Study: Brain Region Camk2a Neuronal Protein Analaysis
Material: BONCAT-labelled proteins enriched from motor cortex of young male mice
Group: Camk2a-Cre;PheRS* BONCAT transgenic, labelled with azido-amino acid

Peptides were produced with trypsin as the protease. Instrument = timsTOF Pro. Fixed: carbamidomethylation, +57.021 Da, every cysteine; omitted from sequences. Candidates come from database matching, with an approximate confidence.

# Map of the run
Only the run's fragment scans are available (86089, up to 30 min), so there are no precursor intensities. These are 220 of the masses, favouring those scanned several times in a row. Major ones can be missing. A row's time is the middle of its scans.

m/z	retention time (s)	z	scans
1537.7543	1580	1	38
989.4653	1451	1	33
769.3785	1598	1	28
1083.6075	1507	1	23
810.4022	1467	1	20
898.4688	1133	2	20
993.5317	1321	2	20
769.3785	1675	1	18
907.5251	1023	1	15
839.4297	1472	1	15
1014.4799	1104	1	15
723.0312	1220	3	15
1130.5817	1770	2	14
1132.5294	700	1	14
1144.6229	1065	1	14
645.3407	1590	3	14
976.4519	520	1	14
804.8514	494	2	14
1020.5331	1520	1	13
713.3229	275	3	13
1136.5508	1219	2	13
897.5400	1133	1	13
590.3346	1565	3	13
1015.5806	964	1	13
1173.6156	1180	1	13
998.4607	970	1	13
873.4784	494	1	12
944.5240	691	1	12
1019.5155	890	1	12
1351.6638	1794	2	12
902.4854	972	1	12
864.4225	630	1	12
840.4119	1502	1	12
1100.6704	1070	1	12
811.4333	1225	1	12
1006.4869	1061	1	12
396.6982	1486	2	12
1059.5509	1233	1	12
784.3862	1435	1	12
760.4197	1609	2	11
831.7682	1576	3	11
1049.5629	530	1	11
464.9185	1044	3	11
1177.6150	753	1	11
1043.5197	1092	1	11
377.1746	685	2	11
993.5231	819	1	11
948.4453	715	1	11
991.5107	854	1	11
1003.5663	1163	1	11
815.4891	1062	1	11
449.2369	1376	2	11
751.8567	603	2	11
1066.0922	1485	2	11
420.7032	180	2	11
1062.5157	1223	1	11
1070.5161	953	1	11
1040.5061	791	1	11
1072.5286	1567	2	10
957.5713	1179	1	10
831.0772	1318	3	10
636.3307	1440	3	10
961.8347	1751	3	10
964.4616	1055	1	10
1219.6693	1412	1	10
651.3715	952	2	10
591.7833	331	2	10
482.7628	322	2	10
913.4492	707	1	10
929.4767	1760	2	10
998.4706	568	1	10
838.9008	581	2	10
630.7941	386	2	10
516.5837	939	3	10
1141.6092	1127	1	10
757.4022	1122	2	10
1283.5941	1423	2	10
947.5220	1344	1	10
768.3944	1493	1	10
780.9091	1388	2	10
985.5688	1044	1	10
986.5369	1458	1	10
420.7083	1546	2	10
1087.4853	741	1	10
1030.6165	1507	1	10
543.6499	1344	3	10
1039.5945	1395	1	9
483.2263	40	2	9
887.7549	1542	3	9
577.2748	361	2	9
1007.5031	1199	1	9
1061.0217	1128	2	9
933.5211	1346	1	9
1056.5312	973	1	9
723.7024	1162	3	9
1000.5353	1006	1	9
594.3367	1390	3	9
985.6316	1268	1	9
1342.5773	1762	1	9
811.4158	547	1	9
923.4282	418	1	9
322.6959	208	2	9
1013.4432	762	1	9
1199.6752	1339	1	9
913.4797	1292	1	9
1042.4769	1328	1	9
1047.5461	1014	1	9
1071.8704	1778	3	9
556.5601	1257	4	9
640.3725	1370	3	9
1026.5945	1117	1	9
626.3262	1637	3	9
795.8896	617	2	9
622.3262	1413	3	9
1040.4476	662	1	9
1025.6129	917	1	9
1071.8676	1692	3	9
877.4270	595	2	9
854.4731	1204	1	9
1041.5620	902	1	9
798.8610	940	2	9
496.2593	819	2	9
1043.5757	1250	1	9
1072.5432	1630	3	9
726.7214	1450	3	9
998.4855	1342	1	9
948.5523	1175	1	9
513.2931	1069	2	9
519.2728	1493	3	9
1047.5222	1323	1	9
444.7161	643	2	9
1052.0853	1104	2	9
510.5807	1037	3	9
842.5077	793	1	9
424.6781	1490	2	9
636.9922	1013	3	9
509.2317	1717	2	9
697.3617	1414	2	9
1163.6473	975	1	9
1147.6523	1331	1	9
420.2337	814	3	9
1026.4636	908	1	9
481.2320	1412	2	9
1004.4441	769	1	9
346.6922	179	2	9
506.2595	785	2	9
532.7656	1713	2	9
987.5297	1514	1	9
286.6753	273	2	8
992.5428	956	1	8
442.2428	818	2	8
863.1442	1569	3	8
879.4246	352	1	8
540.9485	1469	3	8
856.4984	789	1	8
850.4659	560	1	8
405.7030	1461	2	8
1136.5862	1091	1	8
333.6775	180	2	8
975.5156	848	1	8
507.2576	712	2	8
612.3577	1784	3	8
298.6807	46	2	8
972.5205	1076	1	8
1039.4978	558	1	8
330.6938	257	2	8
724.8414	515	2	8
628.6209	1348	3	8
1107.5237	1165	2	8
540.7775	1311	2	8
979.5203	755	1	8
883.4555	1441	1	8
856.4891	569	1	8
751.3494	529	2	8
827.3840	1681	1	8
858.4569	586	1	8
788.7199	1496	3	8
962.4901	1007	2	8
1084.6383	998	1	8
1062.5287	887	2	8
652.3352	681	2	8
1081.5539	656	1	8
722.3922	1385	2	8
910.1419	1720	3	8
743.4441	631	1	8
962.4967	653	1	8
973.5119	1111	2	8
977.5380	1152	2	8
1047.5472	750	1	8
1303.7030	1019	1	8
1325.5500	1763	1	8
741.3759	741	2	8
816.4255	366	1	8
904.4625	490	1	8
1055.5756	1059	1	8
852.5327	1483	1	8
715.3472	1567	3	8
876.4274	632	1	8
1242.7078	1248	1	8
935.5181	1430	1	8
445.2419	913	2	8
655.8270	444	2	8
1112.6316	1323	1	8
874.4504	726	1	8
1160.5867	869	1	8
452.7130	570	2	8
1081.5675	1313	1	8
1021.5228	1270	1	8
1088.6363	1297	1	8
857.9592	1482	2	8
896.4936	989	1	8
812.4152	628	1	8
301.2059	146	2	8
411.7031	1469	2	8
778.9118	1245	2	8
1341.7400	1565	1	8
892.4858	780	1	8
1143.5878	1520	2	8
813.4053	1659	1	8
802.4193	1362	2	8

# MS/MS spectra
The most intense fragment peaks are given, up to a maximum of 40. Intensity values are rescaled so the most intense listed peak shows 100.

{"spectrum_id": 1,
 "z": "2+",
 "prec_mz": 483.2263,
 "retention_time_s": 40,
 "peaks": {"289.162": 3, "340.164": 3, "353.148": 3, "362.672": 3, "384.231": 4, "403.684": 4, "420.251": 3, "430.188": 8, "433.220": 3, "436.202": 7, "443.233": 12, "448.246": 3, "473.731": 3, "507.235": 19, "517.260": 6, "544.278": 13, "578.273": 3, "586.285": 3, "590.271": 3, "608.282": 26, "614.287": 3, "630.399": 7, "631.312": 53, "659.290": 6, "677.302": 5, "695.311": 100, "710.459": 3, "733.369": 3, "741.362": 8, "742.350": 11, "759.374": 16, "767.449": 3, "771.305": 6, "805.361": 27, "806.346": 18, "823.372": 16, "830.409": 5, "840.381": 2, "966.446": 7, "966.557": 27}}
Putative peptide: AAQSTAM[Oxidation]NR
P(correct): 99%
Assignments:
mz,ion
695.311,y6+
631.312,y6-CH4SO+
805.361,y7-H2O+
608.282,y5+
507.235,y4+
806.346,y7-NH3+
823.372,y7+
759.374,y7-CH4SO+
443.233,y4-CH4SO+
436.202,y3+
830.409,y8-CH4SO+
289.162,y2+
590.271,y5-H2O+
340.164,b4-H2O+

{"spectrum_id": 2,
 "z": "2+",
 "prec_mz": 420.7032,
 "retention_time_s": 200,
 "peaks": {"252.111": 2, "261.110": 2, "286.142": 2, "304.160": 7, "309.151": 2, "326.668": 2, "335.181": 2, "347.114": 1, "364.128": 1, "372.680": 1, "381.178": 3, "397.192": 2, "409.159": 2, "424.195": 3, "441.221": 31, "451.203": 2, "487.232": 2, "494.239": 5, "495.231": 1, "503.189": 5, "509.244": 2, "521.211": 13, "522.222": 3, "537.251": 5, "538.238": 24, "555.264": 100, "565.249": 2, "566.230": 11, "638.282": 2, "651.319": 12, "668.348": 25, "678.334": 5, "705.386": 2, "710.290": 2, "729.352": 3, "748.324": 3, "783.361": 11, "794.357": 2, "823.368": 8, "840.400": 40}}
Putative peptide: GDINHER
P(correct): 99%
Assignments:
mz,ion
555.264,y4+
840.400,prec+
441.221,y3+
668.348,y5+
538.238,y4-NH3+
651.319,y5-NH3+
783.361,y6+
304.160,y2+
537.251,b5+
494.239,int INHE
424.195,y3-NH3+
286.142,b3+
509.244,a5+
252.111,int NH

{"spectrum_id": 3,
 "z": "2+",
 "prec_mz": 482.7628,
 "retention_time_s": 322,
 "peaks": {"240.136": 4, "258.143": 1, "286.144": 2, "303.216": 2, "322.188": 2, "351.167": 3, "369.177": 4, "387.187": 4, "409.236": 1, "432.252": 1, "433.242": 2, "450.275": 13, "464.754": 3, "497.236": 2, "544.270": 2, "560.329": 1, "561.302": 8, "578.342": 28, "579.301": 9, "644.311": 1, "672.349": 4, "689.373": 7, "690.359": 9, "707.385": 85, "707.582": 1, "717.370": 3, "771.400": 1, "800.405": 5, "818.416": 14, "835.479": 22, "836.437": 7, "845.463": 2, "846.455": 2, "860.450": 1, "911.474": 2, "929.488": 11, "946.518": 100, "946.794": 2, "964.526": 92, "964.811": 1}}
Putative peptide: EKEQFRK
P(correct): 99%
Assignments:
mz,ion
964.526,prec+
707.385,y5+
578.342,y4+
835.479,y6+
818.416,b6+
690.359,y5-NH3+
689.373,y5-H2O+
800.405,b6-H2O+
369.177,b3-H2O+
387.187,b3+
240.136,b2-H2O+
303.216,y2+
497.236,b4-H2O+
644.311,b5-H2O+
560.329,y4-H2O+
258.143,b2+
409.236,y6-H2O++

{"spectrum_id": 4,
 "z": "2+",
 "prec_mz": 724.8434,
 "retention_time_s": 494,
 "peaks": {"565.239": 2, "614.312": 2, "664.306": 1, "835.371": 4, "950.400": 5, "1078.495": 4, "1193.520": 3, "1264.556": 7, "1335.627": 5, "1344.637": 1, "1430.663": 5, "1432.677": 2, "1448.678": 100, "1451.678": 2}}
Putative peptide: LAADKDGNVTCER
P(correct): 99%
Assignments:
mz,ion
1448.678,prec+
1264.556,y11+
950.400,y8+
1078.495,y9+
835.371,y7+
1193.520,y10+
565.239,y4+
614.312,b6+
664.306,y5+

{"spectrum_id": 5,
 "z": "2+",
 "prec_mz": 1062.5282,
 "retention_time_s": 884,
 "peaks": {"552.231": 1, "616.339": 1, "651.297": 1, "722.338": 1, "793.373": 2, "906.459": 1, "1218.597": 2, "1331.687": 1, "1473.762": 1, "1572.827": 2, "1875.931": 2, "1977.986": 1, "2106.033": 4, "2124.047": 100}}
Putative peptide: FTTSDVAAIETDKEGVQNAK
P(correct): 90%
Assignments:
mz,ion
2124.047,prec+
793.373,b8+
1875.931,y18+
1572.827,y15+
1218.597,y11+
651.297,b6+
1473.762,y14+
616.339,y6+
552.231,b5+
722.338,b7+
906.459,b9+
1331.687,y12+

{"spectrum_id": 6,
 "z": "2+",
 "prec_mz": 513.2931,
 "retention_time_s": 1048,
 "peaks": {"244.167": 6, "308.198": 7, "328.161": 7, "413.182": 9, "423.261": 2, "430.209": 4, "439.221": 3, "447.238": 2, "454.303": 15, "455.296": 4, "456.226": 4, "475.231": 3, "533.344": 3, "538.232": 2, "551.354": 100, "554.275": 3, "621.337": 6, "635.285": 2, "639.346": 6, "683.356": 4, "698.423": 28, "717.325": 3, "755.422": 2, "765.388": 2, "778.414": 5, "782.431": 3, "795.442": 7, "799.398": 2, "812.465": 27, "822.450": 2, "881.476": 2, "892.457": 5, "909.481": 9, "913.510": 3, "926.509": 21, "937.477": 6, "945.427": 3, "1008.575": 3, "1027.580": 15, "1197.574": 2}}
Putative peptide: VNNFPPLPK
P(correct): 99%
Assignments:
mz,ion
551.354,y5+
698.423,y6+
812.465,y7+
926.509,y8+
454.303,y4+
909.481,y8-NH3+
328.161,b3+
308.198,int PPL
795.442,y7-NH3+
244.167,y2+
456.226,int NFPP
475.231,b4+
554.275,b5-H2O+
447.238,a4+
765.388,b7-NH3+

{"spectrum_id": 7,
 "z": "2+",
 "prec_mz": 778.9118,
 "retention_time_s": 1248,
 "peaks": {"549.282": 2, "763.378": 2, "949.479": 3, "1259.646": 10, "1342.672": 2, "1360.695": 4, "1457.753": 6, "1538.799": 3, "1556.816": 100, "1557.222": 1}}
Putative peptide: VPTPNVSVVDLTCR
P(correct): 90%
Assignments:
mz,ion
1556.816,prec+
1259.646,y11+
1457.753,y13+
1360.695,y12+
949.479,y8+
1342.672,y12-H2O+
763.378,y6+
549.282,y4+

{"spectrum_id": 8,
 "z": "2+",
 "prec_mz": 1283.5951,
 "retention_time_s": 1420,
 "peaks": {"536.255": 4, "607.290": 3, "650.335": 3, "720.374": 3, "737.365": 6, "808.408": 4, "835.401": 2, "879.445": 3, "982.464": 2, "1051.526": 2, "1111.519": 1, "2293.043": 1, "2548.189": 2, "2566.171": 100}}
Putative peptide: LCYVALDFEQEM[Oxidation]ATAASSSSLEK
P(correct): 99%
Assignments:
mz,ion
2566.171,prec+
737.365,y7+
808.408,y8+
536.255,b4+
607.290,b5+
650.335,y6+
879.445,y9+
720.374,b6+
835.401,b7+
1051.526,y11+
982.464,b8+
1111.519,b9+
2293.043,y21+

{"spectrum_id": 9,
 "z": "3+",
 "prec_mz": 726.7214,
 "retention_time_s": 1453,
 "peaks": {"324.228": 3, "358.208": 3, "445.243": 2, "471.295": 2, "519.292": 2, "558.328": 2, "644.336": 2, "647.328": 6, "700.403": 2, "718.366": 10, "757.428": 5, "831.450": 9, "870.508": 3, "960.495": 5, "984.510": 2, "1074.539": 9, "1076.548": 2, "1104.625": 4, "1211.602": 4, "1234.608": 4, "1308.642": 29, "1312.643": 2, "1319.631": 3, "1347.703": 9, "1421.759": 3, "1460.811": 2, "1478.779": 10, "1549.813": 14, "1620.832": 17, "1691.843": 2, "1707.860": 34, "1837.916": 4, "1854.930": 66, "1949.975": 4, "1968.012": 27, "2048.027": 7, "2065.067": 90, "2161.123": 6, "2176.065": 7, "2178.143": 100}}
Putative peptide: IPIFSAAGLPHNEIAAQICR
P(correct): 99%
Assignments:
mz,ion
2178.143,prec+
2065.067,y19+
1854.930,y17+
1707.860,y16+
1308.642,y11+
1968.012,y18+
1620.832,y15+
1549.813,y14+
718.366,y6+
831.450,y7+
1074.539,y9+
1347.703,b13+
2048.027,y19-NH3+
647.328,y5+
960.495,y8+
757.428,b8+
1104.625,b11+
1211.602,y10+
1837.916,y17-NH3+
1949.975,y18-H2O+
870.508,b9+
324.228,b3+
1460.811,b14+
445.243,int PIFS
558.328,b5+
700.403,b7+
984.510,y18++
471.295,b4+

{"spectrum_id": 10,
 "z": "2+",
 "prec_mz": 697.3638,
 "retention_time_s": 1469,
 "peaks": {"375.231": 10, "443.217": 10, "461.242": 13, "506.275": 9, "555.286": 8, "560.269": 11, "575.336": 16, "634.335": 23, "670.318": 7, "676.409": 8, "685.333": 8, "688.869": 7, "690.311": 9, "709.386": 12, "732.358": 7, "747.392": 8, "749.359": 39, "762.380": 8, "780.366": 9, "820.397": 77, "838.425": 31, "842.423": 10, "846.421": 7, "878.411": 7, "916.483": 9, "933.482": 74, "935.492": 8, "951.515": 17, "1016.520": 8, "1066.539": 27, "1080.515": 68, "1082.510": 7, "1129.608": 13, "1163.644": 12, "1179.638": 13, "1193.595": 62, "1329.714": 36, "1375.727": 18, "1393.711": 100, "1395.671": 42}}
Putative peptide: TVLM[Oxidation]LADQMISR
P(correct): 99%
Assignments:
mz,ion
1393.711,prec+
820.397,y7+
933.482,y8+
1080.515,y9+
1193.595,y10+
749.359,y6+
634.335,y5+
1129.608,y10-CH4SO+
461.242,b4+
375.231,y3+
506.275,y4+
1016.520,y9-CH4SO+

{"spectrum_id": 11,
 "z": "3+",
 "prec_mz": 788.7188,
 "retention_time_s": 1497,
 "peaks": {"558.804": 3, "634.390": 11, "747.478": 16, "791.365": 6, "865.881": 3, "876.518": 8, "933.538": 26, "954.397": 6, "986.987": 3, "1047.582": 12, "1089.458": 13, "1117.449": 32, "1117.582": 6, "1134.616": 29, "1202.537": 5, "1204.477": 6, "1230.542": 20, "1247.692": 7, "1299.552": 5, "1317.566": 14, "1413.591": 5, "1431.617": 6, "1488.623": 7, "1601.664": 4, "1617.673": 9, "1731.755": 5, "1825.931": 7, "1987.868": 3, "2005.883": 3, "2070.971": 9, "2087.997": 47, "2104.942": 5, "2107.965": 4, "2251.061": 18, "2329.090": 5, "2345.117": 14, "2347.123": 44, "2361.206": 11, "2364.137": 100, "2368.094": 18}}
Putative peptide: IYDM[Oxidation]DKDGYISNGELFQVLK
P(correct): 99%
Assignments:
mz,ion
2364.137,prec+
2087.997,y18+
1117.449,b9+
1134.616,y10+
933.538,y8+
1230.542,b10+
2251.061,y19+
747.478,y6+
1317.566,b11+
1089.458,a9+
1047.582,y9+
634.390,y5+
2070.971,y18-NH3+
1617.673,b14+
876.518,y7+
1825.931,y16+
1247.692,y11+
1488.623,b13+
1117.582,y10-NH3+
954.397,b8+
1431.617,b12+
1299.552,b11-H2O+
2104.942,b18+
1413.591,b12-H2O+
1202.537,a10+
2005.883,b17+
558.804,y10-H2O++
865.881,b15++
1987.868,b17-H2O+
986.987,y17++

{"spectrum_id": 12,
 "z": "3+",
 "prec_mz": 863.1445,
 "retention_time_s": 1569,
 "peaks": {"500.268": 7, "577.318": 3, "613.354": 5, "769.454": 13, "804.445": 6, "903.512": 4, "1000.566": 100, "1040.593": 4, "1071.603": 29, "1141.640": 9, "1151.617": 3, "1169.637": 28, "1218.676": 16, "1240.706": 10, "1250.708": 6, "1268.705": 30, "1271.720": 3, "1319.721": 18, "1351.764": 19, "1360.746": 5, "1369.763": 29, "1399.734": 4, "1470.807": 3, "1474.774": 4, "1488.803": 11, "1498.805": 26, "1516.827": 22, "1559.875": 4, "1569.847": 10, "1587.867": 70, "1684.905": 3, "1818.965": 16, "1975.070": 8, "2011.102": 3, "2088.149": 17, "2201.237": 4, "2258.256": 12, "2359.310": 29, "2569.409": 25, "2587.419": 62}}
Putative peptide: VETGILRPGM[Oxidation]VVTFAPVNITTEVK
P(correct): 98%
Assignments:
mz,ion
1000.566,y9+
1587.867,b15+
2587.419,prec+
1268.705,b12+
2359.310,y22+
1071.603,y10+
1369.763,b13+
1169.637,b11+
1498.805,b14-H2O+
1516.827,b14+
1319.721,y12+
2088.149,y19+
1818.965,y17+
1218.676,y11+
769.454,b7+
2258.256,y21+
1569.847,b15-H2O+
1240.706,a12+
1141.640,a11+
1975.070,y18+
500.268,b5+
804.445,y7+
613.354,b6+
903.512,y8+
2201.237,y20+
577.318,y5+
2011.102,b19+
1151.617,b11-H2O+
1684.905,b16+

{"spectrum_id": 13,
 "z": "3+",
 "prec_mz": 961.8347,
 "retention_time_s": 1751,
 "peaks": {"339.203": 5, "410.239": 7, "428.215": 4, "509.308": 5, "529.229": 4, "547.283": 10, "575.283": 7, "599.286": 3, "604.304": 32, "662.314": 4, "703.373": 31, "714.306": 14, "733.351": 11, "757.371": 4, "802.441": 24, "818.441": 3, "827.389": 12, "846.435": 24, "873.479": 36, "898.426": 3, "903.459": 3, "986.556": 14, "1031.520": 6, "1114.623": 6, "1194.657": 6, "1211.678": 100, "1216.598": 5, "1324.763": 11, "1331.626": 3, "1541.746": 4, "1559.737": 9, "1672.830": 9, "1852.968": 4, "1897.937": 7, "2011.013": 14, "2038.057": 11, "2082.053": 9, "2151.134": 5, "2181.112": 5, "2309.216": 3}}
Putative peptide: LQDAFSAIGQNADLDLPQIAVVGGQSAGK
P(correct): 99%
Assignments:
mz,ion
1211.678,y13+
873.479,y10+
604.304,y7+
703.373,y8+
802.441,y9+
846.435,b8+
2011.013,b19+
986.556,y11+
2038.057,y21+
733.351,b7+
1324.763,y14+
547.283,y6+
1559.737,b15+
2082.053,b20+
1672.830,b16+
410.239,int PQIA
575.283,b5+
1897.937,b18+
1194.657,y13-NH3+
1031.520,b10+
1114.623,y12+
509.308,int PQIAV
2151.134,y22+
339.203,int LPQ
2181.112,b21+
1216.598,b12+
662.314,b6+
1852.968,y19+
428.215,b4+
903.459,b9+
2309.216,y24+
818.441,a8+
1331.626,b13+

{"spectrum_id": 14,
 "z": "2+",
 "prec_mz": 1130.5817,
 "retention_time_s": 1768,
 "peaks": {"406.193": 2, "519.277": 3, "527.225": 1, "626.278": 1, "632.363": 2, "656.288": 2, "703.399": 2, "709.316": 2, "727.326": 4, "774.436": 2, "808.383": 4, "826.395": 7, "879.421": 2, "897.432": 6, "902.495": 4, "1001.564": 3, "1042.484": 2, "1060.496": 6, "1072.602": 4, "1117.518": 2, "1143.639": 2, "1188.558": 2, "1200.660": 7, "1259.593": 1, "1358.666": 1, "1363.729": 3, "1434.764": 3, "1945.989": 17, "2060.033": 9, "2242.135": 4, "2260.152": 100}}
Putative peptide: SINPDEAVAYGAAVQAAILSGDK
P(correct): 99%
Assignments:
mz,ion
2260.152,prec+
1945.989,y20+
2060.033,y21+
1200.660,y13+
826.395,b8+
897.432,b9+
1060.496,b10+
902.495,y9+
808.383,b8-H2O+
727.326,b7+
1072.602,y11+
1434.764,y15+
1363.729,y14+
519.277,y5+
1001.564,y10+
879.421,b9-H2O+
406.193,y4+
1042.484,b10-H2O+
656.288,b6+
774.436,y8+
1188.558,b12+
1143.639,y12+
632.363,y6+
709.316,b7-H2O+
1117.518,b11+
703.399,y7+
1259.593,b13+
1358.666,b14+

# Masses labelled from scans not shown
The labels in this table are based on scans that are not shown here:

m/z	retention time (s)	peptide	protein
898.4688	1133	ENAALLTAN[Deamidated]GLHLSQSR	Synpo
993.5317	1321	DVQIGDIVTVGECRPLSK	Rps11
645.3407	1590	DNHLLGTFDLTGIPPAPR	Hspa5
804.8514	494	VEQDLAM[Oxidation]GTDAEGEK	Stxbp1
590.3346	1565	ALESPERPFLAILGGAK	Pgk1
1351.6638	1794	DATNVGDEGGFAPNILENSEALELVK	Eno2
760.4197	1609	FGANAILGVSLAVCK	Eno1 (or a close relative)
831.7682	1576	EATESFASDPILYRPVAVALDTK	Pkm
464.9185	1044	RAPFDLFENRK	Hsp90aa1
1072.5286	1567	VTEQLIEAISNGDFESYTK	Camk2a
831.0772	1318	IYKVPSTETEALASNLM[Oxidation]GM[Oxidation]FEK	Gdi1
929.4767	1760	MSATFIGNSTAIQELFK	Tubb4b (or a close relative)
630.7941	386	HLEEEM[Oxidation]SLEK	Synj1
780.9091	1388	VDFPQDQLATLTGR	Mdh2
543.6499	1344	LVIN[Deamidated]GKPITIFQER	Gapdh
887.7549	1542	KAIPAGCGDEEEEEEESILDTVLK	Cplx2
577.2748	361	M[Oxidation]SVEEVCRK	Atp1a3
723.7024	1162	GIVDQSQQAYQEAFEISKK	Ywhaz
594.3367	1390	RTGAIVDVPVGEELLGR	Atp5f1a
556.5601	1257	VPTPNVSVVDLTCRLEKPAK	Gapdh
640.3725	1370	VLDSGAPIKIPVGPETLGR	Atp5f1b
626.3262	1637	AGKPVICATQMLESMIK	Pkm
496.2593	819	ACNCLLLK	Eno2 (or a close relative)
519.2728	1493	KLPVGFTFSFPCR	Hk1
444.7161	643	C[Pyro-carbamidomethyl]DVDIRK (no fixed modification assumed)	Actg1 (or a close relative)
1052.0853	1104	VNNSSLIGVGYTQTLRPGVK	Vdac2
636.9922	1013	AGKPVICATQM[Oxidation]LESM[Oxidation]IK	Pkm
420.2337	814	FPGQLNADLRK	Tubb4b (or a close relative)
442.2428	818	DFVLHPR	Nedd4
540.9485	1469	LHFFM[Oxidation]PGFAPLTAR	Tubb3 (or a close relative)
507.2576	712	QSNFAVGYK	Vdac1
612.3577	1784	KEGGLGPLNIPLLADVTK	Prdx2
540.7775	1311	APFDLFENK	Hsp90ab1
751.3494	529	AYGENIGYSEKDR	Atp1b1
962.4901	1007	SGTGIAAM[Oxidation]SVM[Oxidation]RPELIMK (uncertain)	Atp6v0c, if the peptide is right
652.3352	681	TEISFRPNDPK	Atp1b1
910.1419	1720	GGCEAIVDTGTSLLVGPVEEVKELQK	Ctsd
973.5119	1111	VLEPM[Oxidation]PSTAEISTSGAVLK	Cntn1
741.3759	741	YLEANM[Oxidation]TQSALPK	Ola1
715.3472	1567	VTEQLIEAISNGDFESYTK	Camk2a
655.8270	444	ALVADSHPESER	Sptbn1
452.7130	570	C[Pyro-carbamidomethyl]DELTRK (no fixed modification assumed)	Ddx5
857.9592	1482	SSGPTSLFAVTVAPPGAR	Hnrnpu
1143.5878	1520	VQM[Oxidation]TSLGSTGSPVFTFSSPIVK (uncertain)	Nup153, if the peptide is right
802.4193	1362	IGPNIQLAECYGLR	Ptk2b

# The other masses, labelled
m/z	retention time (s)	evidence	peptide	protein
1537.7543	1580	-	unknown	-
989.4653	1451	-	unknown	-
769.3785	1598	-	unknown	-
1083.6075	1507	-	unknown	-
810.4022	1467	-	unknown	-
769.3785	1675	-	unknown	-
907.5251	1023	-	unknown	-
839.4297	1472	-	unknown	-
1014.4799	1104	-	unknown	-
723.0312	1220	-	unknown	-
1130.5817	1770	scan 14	SINPDEAVAYGAAVQAAILSGDK	Hspa8
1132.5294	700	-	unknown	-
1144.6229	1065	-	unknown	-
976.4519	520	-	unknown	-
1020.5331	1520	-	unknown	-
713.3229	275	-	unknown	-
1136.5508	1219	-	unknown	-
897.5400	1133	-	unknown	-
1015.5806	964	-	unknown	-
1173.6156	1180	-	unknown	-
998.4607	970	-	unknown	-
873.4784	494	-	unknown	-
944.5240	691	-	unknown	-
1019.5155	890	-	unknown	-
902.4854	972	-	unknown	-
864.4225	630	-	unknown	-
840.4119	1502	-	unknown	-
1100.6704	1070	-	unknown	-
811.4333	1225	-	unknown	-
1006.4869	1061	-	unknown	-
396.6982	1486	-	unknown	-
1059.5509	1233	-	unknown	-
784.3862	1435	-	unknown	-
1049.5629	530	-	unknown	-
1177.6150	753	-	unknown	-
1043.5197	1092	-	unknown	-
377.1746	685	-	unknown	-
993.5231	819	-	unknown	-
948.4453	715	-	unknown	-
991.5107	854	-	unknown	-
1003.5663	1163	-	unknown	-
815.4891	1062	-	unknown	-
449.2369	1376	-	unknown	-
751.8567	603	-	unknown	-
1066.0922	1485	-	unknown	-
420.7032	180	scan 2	GDINHER	Atp1b1
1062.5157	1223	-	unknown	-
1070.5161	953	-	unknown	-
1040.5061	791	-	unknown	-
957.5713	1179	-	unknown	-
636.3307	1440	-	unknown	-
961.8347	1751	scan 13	LQDAFSAIGQNADLDLPQIAVVGGQSAGK	Dnm1
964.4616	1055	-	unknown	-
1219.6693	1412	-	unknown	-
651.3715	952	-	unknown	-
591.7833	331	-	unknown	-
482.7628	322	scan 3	EKEQFRK	Hnrnpa2b1
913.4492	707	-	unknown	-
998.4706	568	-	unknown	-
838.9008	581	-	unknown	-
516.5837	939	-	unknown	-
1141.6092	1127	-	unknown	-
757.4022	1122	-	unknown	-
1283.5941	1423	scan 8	LCYVALDFEQEM[Oxidation]ATAASSSSLEK	Actg1 (or a close relative)
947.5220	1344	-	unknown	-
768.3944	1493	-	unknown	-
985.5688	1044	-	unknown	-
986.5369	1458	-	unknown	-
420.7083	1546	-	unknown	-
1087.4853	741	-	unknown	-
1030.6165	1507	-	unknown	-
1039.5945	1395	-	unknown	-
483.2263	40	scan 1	AAQSTAM[Oxidation]NR	Nsf
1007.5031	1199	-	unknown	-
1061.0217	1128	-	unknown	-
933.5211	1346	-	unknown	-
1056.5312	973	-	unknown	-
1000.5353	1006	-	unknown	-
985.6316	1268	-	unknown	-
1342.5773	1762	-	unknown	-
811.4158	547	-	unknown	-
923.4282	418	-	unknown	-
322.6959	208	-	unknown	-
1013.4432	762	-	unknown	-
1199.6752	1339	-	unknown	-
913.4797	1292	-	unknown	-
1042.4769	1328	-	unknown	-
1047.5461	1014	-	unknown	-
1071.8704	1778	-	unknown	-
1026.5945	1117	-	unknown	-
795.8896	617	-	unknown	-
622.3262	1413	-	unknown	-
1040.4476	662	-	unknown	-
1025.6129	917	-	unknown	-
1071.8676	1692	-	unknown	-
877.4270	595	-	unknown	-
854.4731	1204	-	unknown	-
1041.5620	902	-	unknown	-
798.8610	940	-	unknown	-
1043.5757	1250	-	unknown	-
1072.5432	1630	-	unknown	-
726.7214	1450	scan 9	IPIFSAAGLPHNEIAAQICR	Atp6v1b2 (or a close relative)
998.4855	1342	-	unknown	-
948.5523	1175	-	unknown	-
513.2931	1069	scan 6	VNNFPPLPK	Scamp5
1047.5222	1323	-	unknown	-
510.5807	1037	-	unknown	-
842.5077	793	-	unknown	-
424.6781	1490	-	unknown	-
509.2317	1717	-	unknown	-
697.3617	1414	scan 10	TVLM[Oxidation]LADQMISR	Csnk1a1
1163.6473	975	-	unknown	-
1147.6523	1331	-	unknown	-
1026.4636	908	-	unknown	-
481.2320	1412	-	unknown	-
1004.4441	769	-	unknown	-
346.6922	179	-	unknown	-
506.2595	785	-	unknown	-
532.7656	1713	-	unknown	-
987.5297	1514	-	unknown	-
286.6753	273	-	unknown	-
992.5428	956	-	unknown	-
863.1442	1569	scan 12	VETGILRPGM[Oxidation]VVTFAPVNITTEVK	Eef1a2
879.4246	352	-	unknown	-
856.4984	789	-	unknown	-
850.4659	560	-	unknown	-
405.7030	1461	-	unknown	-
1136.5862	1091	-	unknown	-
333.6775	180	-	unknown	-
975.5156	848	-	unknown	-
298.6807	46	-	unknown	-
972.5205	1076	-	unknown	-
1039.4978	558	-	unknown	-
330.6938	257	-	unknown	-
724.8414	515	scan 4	LAADKDGNVTCER	Fscn1
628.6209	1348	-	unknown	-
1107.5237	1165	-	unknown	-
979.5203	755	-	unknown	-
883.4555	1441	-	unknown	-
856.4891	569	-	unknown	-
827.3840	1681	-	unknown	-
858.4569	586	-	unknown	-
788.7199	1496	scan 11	IYDM[Oxidation]DKDGYISNGELFQVLK	Ppp3r1
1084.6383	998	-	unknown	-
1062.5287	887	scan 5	FTTSDVAAIETDKEGVQNAK	Hk1
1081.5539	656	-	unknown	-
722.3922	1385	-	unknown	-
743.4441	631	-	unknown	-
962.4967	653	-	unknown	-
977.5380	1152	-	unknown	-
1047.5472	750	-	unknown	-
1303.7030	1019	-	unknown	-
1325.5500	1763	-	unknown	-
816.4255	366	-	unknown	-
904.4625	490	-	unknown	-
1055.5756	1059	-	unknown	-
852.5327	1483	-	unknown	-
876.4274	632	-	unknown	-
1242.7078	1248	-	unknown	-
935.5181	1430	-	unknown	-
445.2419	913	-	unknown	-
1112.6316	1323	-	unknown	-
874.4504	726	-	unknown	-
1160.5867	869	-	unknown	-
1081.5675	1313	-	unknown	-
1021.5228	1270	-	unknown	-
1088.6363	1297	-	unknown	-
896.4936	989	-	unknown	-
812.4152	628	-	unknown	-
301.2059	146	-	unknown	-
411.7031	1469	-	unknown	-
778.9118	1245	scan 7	VPTPNVSVVDLTCR	Gapdh (or a close relative)
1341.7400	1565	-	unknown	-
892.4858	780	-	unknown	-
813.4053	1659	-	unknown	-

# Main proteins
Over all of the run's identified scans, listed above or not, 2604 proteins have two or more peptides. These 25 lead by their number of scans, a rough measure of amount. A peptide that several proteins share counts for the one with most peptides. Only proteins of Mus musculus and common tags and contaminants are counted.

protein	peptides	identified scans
Spectrin alpha chain, non-erythrocytic 1 (Sptan1, P16546)	159	298
Heat shock cognate 71 kDa protein (Hspa8, P63017)	81	291
Sodium/potassium-transporting ATPase subunit alpha-3 (Atp1a3, Q6PIC6)	77	259
Actin, cytoplasmic 2 (Actg1, P63260)	62	248
Dynamin-1 (Dnm1, P39053)	71	225
Heat shock protein HSP 90-beta (Hsp90ab1, P11499)	69	224
Clathrin heavy chain 1 (Cltc, Q68FD5)	86	200
Tubulin beta-4B chain (Tubb4b, P68372)	49	191
Pyruvate kinase PKM (Pkm, P52480)	51	182
Spectrin beta chain, non-erythrocytic 1 (Sptbn1, Q62261)	103	178
Endoplasmic reticulum chaperone BiP (Hspa5, P20029)	52	159
Syntaxin-binding protein 1 (Stxbp1, O08599)	49	156
Vesicle-fusing ATPase (Nsf, P46460)	54	153
Calcium/calmodulin-dependent protein kinase type II subunit alpha (Camk2a, P11798)	52	152
Glyceraldehyde-3-phosphate dehydrogenase (Gapdh, P16858)	33	143
Ras/Rap GTPase-activating protein SynGAP (Syngap1, F6SEU4)	63	133
Heat shock protein HSP 90-alpha (Hsp90aa1, P07901)	38	129
ATP synthase F(1) complex subunit alpha, mitochondrial (Atp5f1a, Q03265)	47	124
Alpha-enolase (Eno1, P17182)	41	122
Aspartate aminotransferase, mitochondrial (Got2, P05202)	43	118
Protein bassoon (Bsn, O88737)	79	115
Myosin-10 (Myh10, Q61879)	77	112
Ankyrin-2 (Ank2, Q8C8R3)	62	112
Plasma membrane calcium-transporting ATPase 2 (Atp2b2, Q9R0K7)	58	112
Unconventional myosin-Va (Myo5a, Q99104)	61	110